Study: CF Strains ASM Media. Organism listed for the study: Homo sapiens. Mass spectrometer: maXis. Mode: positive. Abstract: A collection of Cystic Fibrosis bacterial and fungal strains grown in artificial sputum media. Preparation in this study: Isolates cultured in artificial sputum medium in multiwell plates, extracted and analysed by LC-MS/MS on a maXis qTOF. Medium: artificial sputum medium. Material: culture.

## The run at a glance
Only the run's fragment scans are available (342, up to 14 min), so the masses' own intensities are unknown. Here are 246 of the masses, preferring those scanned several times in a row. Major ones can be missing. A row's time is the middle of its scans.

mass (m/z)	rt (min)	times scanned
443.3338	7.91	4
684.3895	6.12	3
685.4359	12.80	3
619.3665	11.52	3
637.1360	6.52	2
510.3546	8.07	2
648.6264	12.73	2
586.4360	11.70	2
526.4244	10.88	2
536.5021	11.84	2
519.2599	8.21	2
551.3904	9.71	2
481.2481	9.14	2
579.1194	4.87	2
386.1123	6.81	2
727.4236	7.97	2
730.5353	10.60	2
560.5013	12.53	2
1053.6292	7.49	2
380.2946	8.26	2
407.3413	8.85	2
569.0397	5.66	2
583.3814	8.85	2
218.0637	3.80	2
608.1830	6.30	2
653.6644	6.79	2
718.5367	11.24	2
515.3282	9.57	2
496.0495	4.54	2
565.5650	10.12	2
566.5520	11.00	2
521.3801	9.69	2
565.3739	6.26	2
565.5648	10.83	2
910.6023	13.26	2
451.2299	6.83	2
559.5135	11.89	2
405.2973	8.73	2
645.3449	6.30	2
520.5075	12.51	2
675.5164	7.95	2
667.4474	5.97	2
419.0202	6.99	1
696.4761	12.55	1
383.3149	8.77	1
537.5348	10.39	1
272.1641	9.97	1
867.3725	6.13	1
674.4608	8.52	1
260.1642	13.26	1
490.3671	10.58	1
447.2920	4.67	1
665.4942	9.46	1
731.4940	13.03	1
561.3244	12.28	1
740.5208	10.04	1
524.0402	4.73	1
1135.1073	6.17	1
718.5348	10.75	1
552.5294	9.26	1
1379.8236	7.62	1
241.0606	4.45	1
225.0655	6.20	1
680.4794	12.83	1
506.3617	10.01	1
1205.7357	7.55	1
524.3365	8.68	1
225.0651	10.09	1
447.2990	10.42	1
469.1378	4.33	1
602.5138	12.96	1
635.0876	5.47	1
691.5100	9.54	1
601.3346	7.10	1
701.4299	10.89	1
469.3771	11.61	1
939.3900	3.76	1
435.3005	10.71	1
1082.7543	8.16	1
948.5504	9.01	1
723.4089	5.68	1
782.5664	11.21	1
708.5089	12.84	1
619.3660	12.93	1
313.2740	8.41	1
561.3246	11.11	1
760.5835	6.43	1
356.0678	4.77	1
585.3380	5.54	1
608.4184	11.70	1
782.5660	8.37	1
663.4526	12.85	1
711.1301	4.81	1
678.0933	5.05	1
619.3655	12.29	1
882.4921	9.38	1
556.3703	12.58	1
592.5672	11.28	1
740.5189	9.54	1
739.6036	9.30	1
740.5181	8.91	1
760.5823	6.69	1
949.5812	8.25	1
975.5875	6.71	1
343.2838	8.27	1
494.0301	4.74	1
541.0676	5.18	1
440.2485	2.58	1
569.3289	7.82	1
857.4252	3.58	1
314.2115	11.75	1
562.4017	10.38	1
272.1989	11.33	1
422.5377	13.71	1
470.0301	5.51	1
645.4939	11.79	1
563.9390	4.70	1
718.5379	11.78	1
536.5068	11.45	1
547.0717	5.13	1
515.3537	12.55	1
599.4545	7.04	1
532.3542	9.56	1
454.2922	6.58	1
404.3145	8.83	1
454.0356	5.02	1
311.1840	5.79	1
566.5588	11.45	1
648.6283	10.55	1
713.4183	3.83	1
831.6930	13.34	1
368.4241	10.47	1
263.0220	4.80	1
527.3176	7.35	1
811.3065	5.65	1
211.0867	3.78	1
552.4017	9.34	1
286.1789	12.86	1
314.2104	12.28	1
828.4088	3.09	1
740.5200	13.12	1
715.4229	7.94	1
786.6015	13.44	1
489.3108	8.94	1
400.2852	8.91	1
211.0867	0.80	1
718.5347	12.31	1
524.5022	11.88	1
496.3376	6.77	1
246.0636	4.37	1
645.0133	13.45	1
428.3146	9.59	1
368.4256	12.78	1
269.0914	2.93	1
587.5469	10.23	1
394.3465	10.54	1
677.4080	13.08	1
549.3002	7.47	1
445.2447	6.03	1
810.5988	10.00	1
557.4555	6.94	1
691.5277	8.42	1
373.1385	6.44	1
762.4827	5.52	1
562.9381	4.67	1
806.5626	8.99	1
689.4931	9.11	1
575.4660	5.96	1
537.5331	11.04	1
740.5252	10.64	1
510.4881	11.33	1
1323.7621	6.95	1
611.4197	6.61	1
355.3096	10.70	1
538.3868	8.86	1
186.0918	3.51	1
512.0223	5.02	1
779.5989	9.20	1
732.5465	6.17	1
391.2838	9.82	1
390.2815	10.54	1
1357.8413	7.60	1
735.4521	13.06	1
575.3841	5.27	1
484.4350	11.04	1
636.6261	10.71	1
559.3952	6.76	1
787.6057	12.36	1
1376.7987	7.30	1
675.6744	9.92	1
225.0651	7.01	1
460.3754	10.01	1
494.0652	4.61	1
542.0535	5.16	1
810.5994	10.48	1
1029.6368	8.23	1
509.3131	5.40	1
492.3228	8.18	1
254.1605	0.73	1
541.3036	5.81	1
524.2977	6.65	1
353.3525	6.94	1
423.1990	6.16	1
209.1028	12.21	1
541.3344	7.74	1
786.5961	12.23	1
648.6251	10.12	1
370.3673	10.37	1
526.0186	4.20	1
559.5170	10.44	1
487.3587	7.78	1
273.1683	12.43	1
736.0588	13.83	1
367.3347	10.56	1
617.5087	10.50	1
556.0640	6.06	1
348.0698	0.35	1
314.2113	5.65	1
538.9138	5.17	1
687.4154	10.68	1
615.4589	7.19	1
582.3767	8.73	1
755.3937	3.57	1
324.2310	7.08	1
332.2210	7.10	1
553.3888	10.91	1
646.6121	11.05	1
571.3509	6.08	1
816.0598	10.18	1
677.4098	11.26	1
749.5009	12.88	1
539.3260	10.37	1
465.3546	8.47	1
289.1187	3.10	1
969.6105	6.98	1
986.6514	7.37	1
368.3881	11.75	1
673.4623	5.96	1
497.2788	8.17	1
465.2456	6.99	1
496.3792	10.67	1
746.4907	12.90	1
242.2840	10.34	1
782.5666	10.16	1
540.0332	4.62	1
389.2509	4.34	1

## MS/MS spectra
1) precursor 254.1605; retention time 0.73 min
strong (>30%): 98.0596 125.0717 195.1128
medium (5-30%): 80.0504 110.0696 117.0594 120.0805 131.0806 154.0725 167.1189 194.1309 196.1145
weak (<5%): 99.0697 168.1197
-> Tentatively Verpacamide A, NC(N)=NCCCC1NC(=O)C2CCCN2C1=O or a related isomer (C11H19N5O2, [M+H]+). Confidence 0.66. Likely class: Carboxylic acids and derivatives.
Assigned peaks: 80.0504 C5H6N+; 98.0596 C5H8NO+; 120.0805 C8H10N+; 125.0717 C6H9N2O+; 131.0806 C5H11N2O2+; 154.0725 C5H8N5O+; 167.1189 C9H15N2O+ loss of C2H5N3O; 195.1128 C10H15N2O2+ loss of CH5N3

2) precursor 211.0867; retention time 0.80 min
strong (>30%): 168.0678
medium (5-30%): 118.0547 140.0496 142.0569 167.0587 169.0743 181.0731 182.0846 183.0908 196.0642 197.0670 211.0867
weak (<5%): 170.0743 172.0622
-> Likely Pyocyanin, C[n+]1c2ccccc2nc2c([O-])cccc21 (C13H10N2O, [M+H]+). Confidence 0.86. Likely class: Diazanaphthalenes.
Assigned peaks: 140.0496 C10H6N+ loss of C3H5NO; 183.0908 C12H11N2+ loss of CO; 211.0867 precursor
Ranked candidates for C13H10N2O [M+H]+: Pyocyanin, C[n+]1c2ccccc2nc2c([O-])cccc21 0.86; not listed 0.14

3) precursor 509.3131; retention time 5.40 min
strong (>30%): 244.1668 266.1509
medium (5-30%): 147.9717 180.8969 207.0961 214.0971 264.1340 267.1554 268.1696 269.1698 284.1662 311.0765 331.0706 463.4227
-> Likely HHQ, CCCCCCCc1cc(=O)c2ccccc2[nH]1 (C16H21NO, [2M+Na]+). Another ion of the same compound would help confirm this. Confidence 0.80.
Assigned peaks: 244.1668 C14H23NNaO+; 264.1340 C16H19NNaO+; 266.1509 C16H21NNaO+; 268.1696 C18H22NO+; 284.1662 C18H22NO2+; 311.0765 C18H12N2NaO2+

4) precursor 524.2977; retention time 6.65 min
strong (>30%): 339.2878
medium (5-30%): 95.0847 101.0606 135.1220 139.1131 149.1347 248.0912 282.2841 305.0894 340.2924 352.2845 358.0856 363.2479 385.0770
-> Tentatively the lipid LPS 18:1 (C24H46NO9P, [M+H]+). Confidence 0.57.
Assigned peaks: 95.0847 C7H11+; 101.0606 C5H9O2+; 139.1131 C9H15O+; 339.2878 C21H39O3+; 352.2845 C21H38NO3+

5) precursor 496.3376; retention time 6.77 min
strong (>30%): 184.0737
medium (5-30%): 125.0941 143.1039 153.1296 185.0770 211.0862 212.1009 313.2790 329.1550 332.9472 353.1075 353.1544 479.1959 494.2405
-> [M+H]+ of LPC 16:0, C24H50NO7P (rule-based lipid annotation). The spectrum gives chain length, not branching or attachment site.
Assigned peaks: 184.0737 C5H15NO4P+

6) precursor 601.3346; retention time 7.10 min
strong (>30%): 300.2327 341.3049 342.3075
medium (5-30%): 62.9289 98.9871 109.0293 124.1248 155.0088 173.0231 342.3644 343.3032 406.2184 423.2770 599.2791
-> Tentatively the lipid LPI 18:0 (C27H53O12P, [M+H]+). Confidence 0.57.
Assigned peaks: 109.0293 C6H5O2+; 341.3049 C21H41O3+; 423.2770 C24H39O6+

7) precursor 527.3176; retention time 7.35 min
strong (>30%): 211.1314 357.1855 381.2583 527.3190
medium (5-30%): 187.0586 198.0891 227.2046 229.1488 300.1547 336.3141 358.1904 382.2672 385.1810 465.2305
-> Tentatively Rha-C10-C10, CCCCCCCC(CC(=O)O)OC(=O)CC(CCCCCCC)OC1OC(C)C(O)C(O)C1O or a related isomer (C26H48O9, [M+Na]+). Confidence 0.54.
Assigned peaks: 357.1855 C16H30NaO7+; 381.2583 C20H38NaO5+; 385.1810 C17H30NaO8+; 527.3190 precursor

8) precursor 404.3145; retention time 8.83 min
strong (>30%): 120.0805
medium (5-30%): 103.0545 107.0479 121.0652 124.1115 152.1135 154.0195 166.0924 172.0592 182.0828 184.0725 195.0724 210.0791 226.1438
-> Tentatively Phe-C16:0, CCCCCCCCCCCCCCCC(=O)NC(Cc1ccccc1)C(=O)O or a related isomer (C25H41NO3, [M+H]+). Confidence 0.62. Likely class: Carboxylic acids and derivatives.
Assigned peaks: 103.0545 C8H7+; 107.0479 C7H7O+; 120.0805 C8H10N+; 121.0652 C8H9O+; 124.1115 C8H14N+; 226.1438 C12H20NO3+
Ranked candidates for C25H41NO3 [M+H]+: Phe-C16:0, CCCCCCCCCCCCCCCC(=O)NC(Cc1ccccc1)C(=O)O 0.36; ethyl 3-phenyl-2-(tetradecanoylamino)propanoate, CCCCCCCCCCCCCC(=O)NC(Cc1ccccc1)C(=O)OCC 0.03; not listed 0.61

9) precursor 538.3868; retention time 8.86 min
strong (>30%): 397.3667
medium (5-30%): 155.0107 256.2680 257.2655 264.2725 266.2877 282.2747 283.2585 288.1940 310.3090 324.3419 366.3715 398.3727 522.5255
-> Level 3: LPE 22:0 | C27H56NO7P | [M+H]+.
Assigned peaks: 155.0107 C3H8O5P+; 288.1940 C18H26NO2+; 310.3090 C20H40NO+; 366.3715 C24H48NO+; 397.3667 C25H49O3+

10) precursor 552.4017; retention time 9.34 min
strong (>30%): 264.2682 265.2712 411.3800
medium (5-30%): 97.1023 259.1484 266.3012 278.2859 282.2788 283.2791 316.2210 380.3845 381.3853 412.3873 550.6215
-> Lipid: LPE 23:0 (C28H58NO7P, [M+H]+).
Assigned peaks: 97.1023 C7H13+; 264.2682 C18H34N+; 278.2859 C19H36N+; 282.2788 C18H36NO+; 411.3800 C26H51O3+

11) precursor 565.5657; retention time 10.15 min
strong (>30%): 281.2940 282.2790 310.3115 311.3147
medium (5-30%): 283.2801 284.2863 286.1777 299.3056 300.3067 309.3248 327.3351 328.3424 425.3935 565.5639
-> Tentatively N-[2-(hexadecanoylamino)ethyl]octadecanamide, CCCCCCCCCCCCCCCCCC(=O)NCCNC(=O)CCCCCCCCCCCCCCC or a related isomer (C36H72N2O2, [M+H]+). A better scan would help confirm this. Confidence 0.69.
Assigned peaks: 281.2940 C18H37N2+; 282.2790 C18H36NO+; 299.3056 C18H39N2O+; 309.3248 C20H41N2+; 310.3115 C20H40NO+; 327.3351 C20H43N2O+; 565.5639 precursor

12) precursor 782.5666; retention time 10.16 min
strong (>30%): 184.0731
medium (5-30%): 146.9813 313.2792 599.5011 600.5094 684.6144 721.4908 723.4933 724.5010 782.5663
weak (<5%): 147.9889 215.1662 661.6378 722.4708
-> Tentatively the lipid PC 36:4 (C44H80NO8P, [M+H]+). Confidence 0.66.
Assigned peaks: 184.0731 C5H15NO4P+; 599.5011 C39H67O4+; 723.4933 C41H72O8P+ loss of C3H9N; 782.5663 precursor

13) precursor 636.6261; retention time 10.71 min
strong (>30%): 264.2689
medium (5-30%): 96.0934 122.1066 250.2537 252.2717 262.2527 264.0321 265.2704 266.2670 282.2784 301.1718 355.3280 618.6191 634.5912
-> Level 3: Cer 18:1;O2/23:0 | C41H81NO3 | [M+H]+.
Assigned peaks: 250.2537 C17H32N+; 262.2527 C18H32N+; 264.2689 C18H34N+; 282.2784 C18H36NO+; 618.6191 C41H80NO2+ loss of H2O

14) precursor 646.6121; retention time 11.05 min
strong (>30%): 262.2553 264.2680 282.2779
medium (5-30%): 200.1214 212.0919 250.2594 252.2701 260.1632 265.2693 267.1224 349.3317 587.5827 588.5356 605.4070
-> [M+H]+ of Cer 42:3;O2, C42H79NO3 (rule-based lipid annotation).
Assigned peaks: 252.2701 C17H34N+; 262.2553 C18H32N+; 264.2680 C18H34N+; 282.2779 C18H36NO+; 588.5356 C38H70NO3+ loss of C4H10

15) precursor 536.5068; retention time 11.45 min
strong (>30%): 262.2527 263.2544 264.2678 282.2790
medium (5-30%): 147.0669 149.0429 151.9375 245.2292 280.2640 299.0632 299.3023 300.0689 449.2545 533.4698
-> ceramide; Cer 34:2;O2; C34H65NO3; [M+H]+. Only the total of carbons and double bonds is known.
Assigned peaks: 262.2527 C18H32N+; 264.2678 C18H34N+; 280.2640 C18H34NO+; 282.2790 C18H36NO+

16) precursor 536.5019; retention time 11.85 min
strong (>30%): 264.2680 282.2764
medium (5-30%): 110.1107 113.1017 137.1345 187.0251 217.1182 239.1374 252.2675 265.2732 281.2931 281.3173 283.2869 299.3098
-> ceramide; Cer 18:1;O2/16:1; C34H65NO3; [M+H]+.
Assigned peaks: 252.2675 C17H34N+; 264.2680 C18H34N+

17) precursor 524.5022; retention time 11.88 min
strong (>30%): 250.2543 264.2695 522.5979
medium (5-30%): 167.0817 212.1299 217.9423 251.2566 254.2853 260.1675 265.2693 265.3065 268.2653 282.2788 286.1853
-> Cer 33:1;O2, C33H65NO3, [M+H]+; ceramide by its class-specific fragments.
Assigned peaks: 250.2543 C17H32N+; 254.2853 C17H36N+; 264.2695 C18H34N+; 268.2653 C17H34NO+; 282.2788 C18H36NO+

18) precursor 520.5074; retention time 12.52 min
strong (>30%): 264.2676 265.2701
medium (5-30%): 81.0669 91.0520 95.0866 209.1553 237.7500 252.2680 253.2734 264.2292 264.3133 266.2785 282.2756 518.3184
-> Fragments are those of a ceramide. Mass fits Cer 18:1;O2/16:0, C34H67NO3, as [M+H-H2O]+. Double-bond positions are not determined.
Assigned peaks: 95.0866 C7H11+; 209.1553 C13H21O2+; 252.2680 C17H34N+; 264.2676 C18H34N+

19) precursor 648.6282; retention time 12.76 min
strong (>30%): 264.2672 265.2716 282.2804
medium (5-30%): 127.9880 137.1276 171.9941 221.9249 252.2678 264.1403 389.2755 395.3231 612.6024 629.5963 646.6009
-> Lipid: Cer 18:1;O2/24:1 (C42H81NO3, [M+H]+).
Assigned peaks: 252.2678 C17H34N+; 264.2672 C18H34N+; 282.2804 C18H36NO+

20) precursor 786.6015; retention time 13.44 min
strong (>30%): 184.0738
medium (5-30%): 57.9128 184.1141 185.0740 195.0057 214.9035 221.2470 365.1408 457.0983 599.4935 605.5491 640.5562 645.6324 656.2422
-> PC 36:2, C44H84NO8P, [M+H]+; phosphatidylcholine by its class-specific fragments.
Assigned peaks: 184.0738 C5H15NO4P+; 195.0057 C5H8O6P+; 605.5491 C39H73O4+

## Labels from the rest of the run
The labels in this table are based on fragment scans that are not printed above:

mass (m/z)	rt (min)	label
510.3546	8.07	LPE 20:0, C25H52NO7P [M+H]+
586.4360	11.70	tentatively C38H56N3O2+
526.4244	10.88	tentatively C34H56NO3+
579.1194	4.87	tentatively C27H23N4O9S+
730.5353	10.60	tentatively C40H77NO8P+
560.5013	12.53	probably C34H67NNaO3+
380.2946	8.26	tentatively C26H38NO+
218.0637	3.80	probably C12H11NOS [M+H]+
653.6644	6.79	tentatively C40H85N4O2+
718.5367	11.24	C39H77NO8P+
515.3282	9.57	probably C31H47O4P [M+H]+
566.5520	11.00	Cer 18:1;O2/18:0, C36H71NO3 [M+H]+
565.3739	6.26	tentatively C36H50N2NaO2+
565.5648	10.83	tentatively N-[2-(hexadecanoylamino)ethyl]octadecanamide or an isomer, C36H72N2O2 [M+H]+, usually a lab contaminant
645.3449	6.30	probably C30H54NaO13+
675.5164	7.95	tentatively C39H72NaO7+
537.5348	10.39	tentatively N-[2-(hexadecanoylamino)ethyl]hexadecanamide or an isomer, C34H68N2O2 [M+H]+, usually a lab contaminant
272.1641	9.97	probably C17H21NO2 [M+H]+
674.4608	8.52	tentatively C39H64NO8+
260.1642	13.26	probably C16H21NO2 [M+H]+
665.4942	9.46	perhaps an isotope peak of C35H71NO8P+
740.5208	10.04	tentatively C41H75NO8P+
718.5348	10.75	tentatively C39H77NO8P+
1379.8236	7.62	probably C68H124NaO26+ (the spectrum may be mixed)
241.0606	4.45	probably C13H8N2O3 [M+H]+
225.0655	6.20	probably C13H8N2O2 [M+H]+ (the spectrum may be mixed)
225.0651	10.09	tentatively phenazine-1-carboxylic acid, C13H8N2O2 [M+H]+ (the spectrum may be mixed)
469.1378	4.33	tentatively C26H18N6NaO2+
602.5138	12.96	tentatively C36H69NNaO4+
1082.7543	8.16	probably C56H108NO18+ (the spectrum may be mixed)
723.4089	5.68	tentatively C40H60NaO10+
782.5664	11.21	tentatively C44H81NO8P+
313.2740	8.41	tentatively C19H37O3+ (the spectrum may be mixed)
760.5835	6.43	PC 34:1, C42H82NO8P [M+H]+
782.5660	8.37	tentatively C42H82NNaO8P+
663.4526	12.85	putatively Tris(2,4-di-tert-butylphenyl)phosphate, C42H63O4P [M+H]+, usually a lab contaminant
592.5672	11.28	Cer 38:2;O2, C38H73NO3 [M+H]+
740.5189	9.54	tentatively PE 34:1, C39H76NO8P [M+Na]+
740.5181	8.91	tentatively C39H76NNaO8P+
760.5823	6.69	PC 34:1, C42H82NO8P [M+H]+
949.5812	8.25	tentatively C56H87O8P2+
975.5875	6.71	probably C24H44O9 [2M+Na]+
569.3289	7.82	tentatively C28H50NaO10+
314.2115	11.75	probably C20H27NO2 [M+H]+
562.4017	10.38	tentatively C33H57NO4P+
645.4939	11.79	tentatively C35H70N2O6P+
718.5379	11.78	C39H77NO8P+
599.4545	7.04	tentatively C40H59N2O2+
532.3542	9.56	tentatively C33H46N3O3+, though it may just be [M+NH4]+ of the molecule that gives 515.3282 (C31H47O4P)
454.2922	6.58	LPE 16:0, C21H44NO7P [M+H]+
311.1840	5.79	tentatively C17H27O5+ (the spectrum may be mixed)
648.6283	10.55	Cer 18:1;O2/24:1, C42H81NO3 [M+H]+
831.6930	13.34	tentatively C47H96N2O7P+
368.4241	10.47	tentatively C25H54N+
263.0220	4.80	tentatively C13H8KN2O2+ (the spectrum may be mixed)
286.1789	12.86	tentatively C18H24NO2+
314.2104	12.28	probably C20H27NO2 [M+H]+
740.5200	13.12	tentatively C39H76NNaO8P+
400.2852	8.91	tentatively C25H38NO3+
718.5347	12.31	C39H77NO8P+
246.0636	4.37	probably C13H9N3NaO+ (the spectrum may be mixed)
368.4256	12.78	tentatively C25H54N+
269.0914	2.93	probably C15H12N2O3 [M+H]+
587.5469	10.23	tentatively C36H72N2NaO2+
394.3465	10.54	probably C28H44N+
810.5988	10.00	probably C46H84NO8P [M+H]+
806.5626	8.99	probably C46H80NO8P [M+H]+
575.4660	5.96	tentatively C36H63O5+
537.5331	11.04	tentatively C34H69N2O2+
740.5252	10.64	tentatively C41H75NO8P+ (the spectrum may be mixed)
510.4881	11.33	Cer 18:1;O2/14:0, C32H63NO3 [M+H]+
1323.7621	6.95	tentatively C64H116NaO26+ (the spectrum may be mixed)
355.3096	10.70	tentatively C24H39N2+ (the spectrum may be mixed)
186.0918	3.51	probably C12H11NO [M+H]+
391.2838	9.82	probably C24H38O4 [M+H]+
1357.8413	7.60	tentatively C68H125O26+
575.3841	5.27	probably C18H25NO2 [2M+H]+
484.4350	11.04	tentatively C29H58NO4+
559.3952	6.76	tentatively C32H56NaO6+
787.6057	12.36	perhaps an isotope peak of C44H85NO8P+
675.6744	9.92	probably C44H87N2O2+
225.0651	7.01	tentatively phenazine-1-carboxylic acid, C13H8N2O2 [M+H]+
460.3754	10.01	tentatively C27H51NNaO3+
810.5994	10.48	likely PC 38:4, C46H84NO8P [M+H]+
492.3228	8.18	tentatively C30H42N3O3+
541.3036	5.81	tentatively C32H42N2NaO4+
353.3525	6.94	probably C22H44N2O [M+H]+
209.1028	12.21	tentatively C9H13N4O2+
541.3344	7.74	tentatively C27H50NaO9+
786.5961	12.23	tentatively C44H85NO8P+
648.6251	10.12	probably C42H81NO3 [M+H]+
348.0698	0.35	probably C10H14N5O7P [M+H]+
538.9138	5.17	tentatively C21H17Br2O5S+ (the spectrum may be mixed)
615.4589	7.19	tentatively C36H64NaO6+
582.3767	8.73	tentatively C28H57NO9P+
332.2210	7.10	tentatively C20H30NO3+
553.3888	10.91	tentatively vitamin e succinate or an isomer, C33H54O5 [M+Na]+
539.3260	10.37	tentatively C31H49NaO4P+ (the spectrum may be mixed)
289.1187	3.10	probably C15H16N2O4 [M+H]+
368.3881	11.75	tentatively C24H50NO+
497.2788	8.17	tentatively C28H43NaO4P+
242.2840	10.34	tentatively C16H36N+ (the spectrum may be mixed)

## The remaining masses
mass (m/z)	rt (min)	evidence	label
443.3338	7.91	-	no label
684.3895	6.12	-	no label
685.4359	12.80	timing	probably [M+Na]+ of the molecule that gives 663.4526 (putatively Tris(2,4-di-tert-butylphenyl)phosphate), usually a lab contaminant
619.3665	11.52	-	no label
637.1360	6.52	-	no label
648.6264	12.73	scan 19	Cer 18:1;O2/24:1, C42H81NO3 [M+H]+
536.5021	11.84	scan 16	Cer 18:1;O2/16:1, C34H65NO3 [M+H]+
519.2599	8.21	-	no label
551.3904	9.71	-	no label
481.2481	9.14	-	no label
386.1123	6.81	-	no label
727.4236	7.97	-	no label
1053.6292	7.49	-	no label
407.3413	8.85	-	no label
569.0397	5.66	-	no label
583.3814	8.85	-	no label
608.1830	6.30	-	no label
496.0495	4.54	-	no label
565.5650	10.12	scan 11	tentatively N-[2-(hexadecanoylamino)ethyl]octadecanamide or an isomer, C36H72N2O2 [M+H]+, usually a lab contaminant
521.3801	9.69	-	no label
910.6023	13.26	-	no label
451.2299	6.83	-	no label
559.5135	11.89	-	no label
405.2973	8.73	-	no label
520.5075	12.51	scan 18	Cer 18:1;O2/16:0, C34H67NO3 [M+H-H2O]+
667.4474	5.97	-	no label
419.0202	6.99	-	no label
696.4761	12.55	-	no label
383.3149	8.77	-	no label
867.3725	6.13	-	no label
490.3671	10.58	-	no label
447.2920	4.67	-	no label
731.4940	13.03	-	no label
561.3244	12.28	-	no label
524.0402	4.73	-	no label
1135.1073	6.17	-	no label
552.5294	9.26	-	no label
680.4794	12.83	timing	probably [M+NH4]+ of the molecule that gives 663.4526 (putatively Tris(2,4-di-tert-butylphenyl)phosphate), usually a lab contaminant
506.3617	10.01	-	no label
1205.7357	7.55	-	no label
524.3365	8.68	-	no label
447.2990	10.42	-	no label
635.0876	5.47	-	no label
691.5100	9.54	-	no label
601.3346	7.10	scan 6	tentatively LPI 18:0, C27H53O12P [M+H]+
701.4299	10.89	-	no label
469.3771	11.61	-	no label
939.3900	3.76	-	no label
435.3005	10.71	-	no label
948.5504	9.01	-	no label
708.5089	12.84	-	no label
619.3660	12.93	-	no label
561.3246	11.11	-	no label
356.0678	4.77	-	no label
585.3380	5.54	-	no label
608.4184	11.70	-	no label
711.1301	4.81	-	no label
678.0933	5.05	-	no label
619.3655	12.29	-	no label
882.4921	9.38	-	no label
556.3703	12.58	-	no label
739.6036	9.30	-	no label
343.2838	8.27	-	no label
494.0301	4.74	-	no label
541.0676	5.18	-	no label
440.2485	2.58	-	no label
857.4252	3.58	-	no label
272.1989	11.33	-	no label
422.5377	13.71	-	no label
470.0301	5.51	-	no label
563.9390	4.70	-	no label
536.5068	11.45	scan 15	Cer 34:2;O2, C34H65NO3 [M+H]+
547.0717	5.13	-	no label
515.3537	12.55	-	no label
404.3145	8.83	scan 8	tentatively Phe-C16:0 or an isomer, C25H41NO3 [M+H]+
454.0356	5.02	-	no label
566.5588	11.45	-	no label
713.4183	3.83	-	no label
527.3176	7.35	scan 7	tentatively Rha-C10-C10 or an isomer, C26H48O9 [M+Na]+
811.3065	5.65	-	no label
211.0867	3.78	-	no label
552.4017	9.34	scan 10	LPE 23:0, C28H58NO7P [M+H]+
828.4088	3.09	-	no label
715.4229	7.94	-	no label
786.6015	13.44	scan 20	PC 36:2, C44H84NO8P [M+H]+
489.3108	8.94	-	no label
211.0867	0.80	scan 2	likely Pyocyanin, C13H10N2O [M+H]+
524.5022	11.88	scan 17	Cer 33:1;O2, C33H65NO3 [M+H]+
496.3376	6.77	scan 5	LPC 16:0, C24H50NO7P [M+H]+
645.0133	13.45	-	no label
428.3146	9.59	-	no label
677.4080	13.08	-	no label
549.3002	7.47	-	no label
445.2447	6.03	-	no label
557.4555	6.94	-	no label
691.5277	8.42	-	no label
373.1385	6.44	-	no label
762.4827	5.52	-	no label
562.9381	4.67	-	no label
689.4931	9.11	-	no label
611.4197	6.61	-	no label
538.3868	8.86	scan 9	LPE 22:0, C27H56NO7P [M+H]+
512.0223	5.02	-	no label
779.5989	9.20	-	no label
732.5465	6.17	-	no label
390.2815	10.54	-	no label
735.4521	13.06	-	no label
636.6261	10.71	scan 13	Cer 18:1;O2/23:0, C41H81NO3 [M+H]+
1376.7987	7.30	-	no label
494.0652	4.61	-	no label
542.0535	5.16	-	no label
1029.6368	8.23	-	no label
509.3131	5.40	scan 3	likely HHQ, C16H21NO [2M+Na]+
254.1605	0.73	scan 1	tentatively Verpacamide A or an isomer, C11H19N5O2 [M+H]+
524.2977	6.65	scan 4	tentatively LPS 18:1, C24H46NO9P [M+H]+
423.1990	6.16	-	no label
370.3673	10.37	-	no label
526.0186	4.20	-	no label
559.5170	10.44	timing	probably [M+Na]+ of the molecule that gives 537.5348 (tentatively N-[2-(hexadecanoylamino)ethyl]hexadecanamide or an isomer), usually a lab contaminant
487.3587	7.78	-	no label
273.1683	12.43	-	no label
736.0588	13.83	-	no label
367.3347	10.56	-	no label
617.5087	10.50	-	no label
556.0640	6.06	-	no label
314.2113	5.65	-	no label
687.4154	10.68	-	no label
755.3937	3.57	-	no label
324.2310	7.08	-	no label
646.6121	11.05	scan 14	Cer 42:3;O2, C42H79NO3 [M+H]+
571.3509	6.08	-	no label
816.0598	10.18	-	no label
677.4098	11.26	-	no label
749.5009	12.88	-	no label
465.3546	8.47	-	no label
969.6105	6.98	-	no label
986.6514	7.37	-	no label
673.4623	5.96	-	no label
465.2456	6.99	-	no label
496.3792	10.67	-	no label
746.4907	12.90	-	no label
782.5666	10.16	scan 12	tentatively PC 36:4, C44H80NO8P [M+H]+
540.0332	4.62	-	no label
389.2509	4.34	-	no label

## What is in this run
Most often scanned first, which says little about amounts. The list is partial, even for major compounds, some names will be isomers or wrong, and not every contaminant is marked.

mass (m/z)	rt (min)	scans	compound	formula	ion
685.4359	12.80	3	putatively Tris(2,4-di-tert-butylphenyl)phosphate, usually a lab contaminant	C42H63O4P	probably [M+Na]+
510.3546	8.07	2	LPE 20:0	C25H52NO7P	[M+H]+
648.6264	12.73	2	Cer 18:1;O2/24:1	C42H81NO3	[M+H]+
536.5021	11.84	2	Cer 18:1;O2/16:1	C34H65NO3	[M+H]+
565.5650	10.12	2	tentatively N-[2-(hexadecanoylamino)ethyl]octadecanamide or an isomer, usually a lab contaminant	C36H72N2O2	[M+H]+
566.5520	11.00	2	Cer 18:1;O2/18:0	C36H71NO3	[M+H]+
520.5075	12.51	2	Cer 18:1;O2/16:0	C34H67NO3	[M+H-H2O]+
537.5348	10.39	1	tentatively N-[2-(hexadecanoylamino)ethyl]hexadecanamide or an isomer, usually a lab contaminant	C34H68N2O2	[M+H]+
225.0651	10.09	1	tentatively phenazine-1-carboxylic acid (the spectrum may be mixed)	C13H8N2O2	[M+H]+
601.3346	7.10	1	tentatively LPI 18:0	C27H53O12P	[M+H]+
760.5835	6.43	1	PC 34:1	C42H82NO8P	[M+H]+
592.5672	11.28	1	Cer 38:2;O2	C38H73NO3	[M+H]+
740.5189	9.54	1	tentatively PE 34:1	C39H76NO8P	[M+Na]+
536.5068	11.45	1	Cer 34:2;O2	C34H65NO3	[M+H]+
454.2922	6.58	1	LPE 16:0	C21H44NO7P	[M+H]+
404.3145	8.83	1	tentatively Phe-C16:0 or an isomer	C25H41NO3	[M+H]+
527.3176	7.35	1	tentatively Rha-C10-C10 or an isomer	C26H48O9	[M+Na]+
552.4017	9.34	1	LPE 23:0	C28H58NO7P	[M+H]+
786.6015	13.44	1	PC 36:2	C44H84NO8P	[M+H]+
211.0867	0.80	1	likely Pyocyanin	C13H10N2O	[M+H]+
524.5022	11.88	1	Cer 33:1;O2	C33H65NO3	[M+H]+
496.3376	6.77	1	LPC 16:0	C24H50NO7P	[M+H]+
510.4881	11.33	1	Cer 18:1;O2/14:0	C32H63NO3	[M+H]+
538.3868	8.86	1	LPE 22:0	C27H56NO7P	[M+H]+
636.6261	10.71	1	Cer 18:1;O2/23:0	C41H81NO3	[M+H]+
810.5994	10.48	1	likely PC 38:4	C46H84NO8P	[M+H]+
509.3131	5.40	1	likely HHQ	C16H21NO	[2M+Na]+
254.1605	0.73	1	tentatively Verpacamide A or an isomer	C11H19N5O2	[M+H]+
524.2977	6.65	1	tentatively LPS 18:1	C24H46NO9P	[M+H]+
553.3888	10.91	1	tentatively vitamin e succinate or an isomer	C33H54O5	[M+Na]+
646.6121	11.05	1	Cer 42:3;O2	C42H79NO3	[M+H]+
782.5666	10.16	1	tentatively PC 36:4	C44H80NO8P	[M+H]+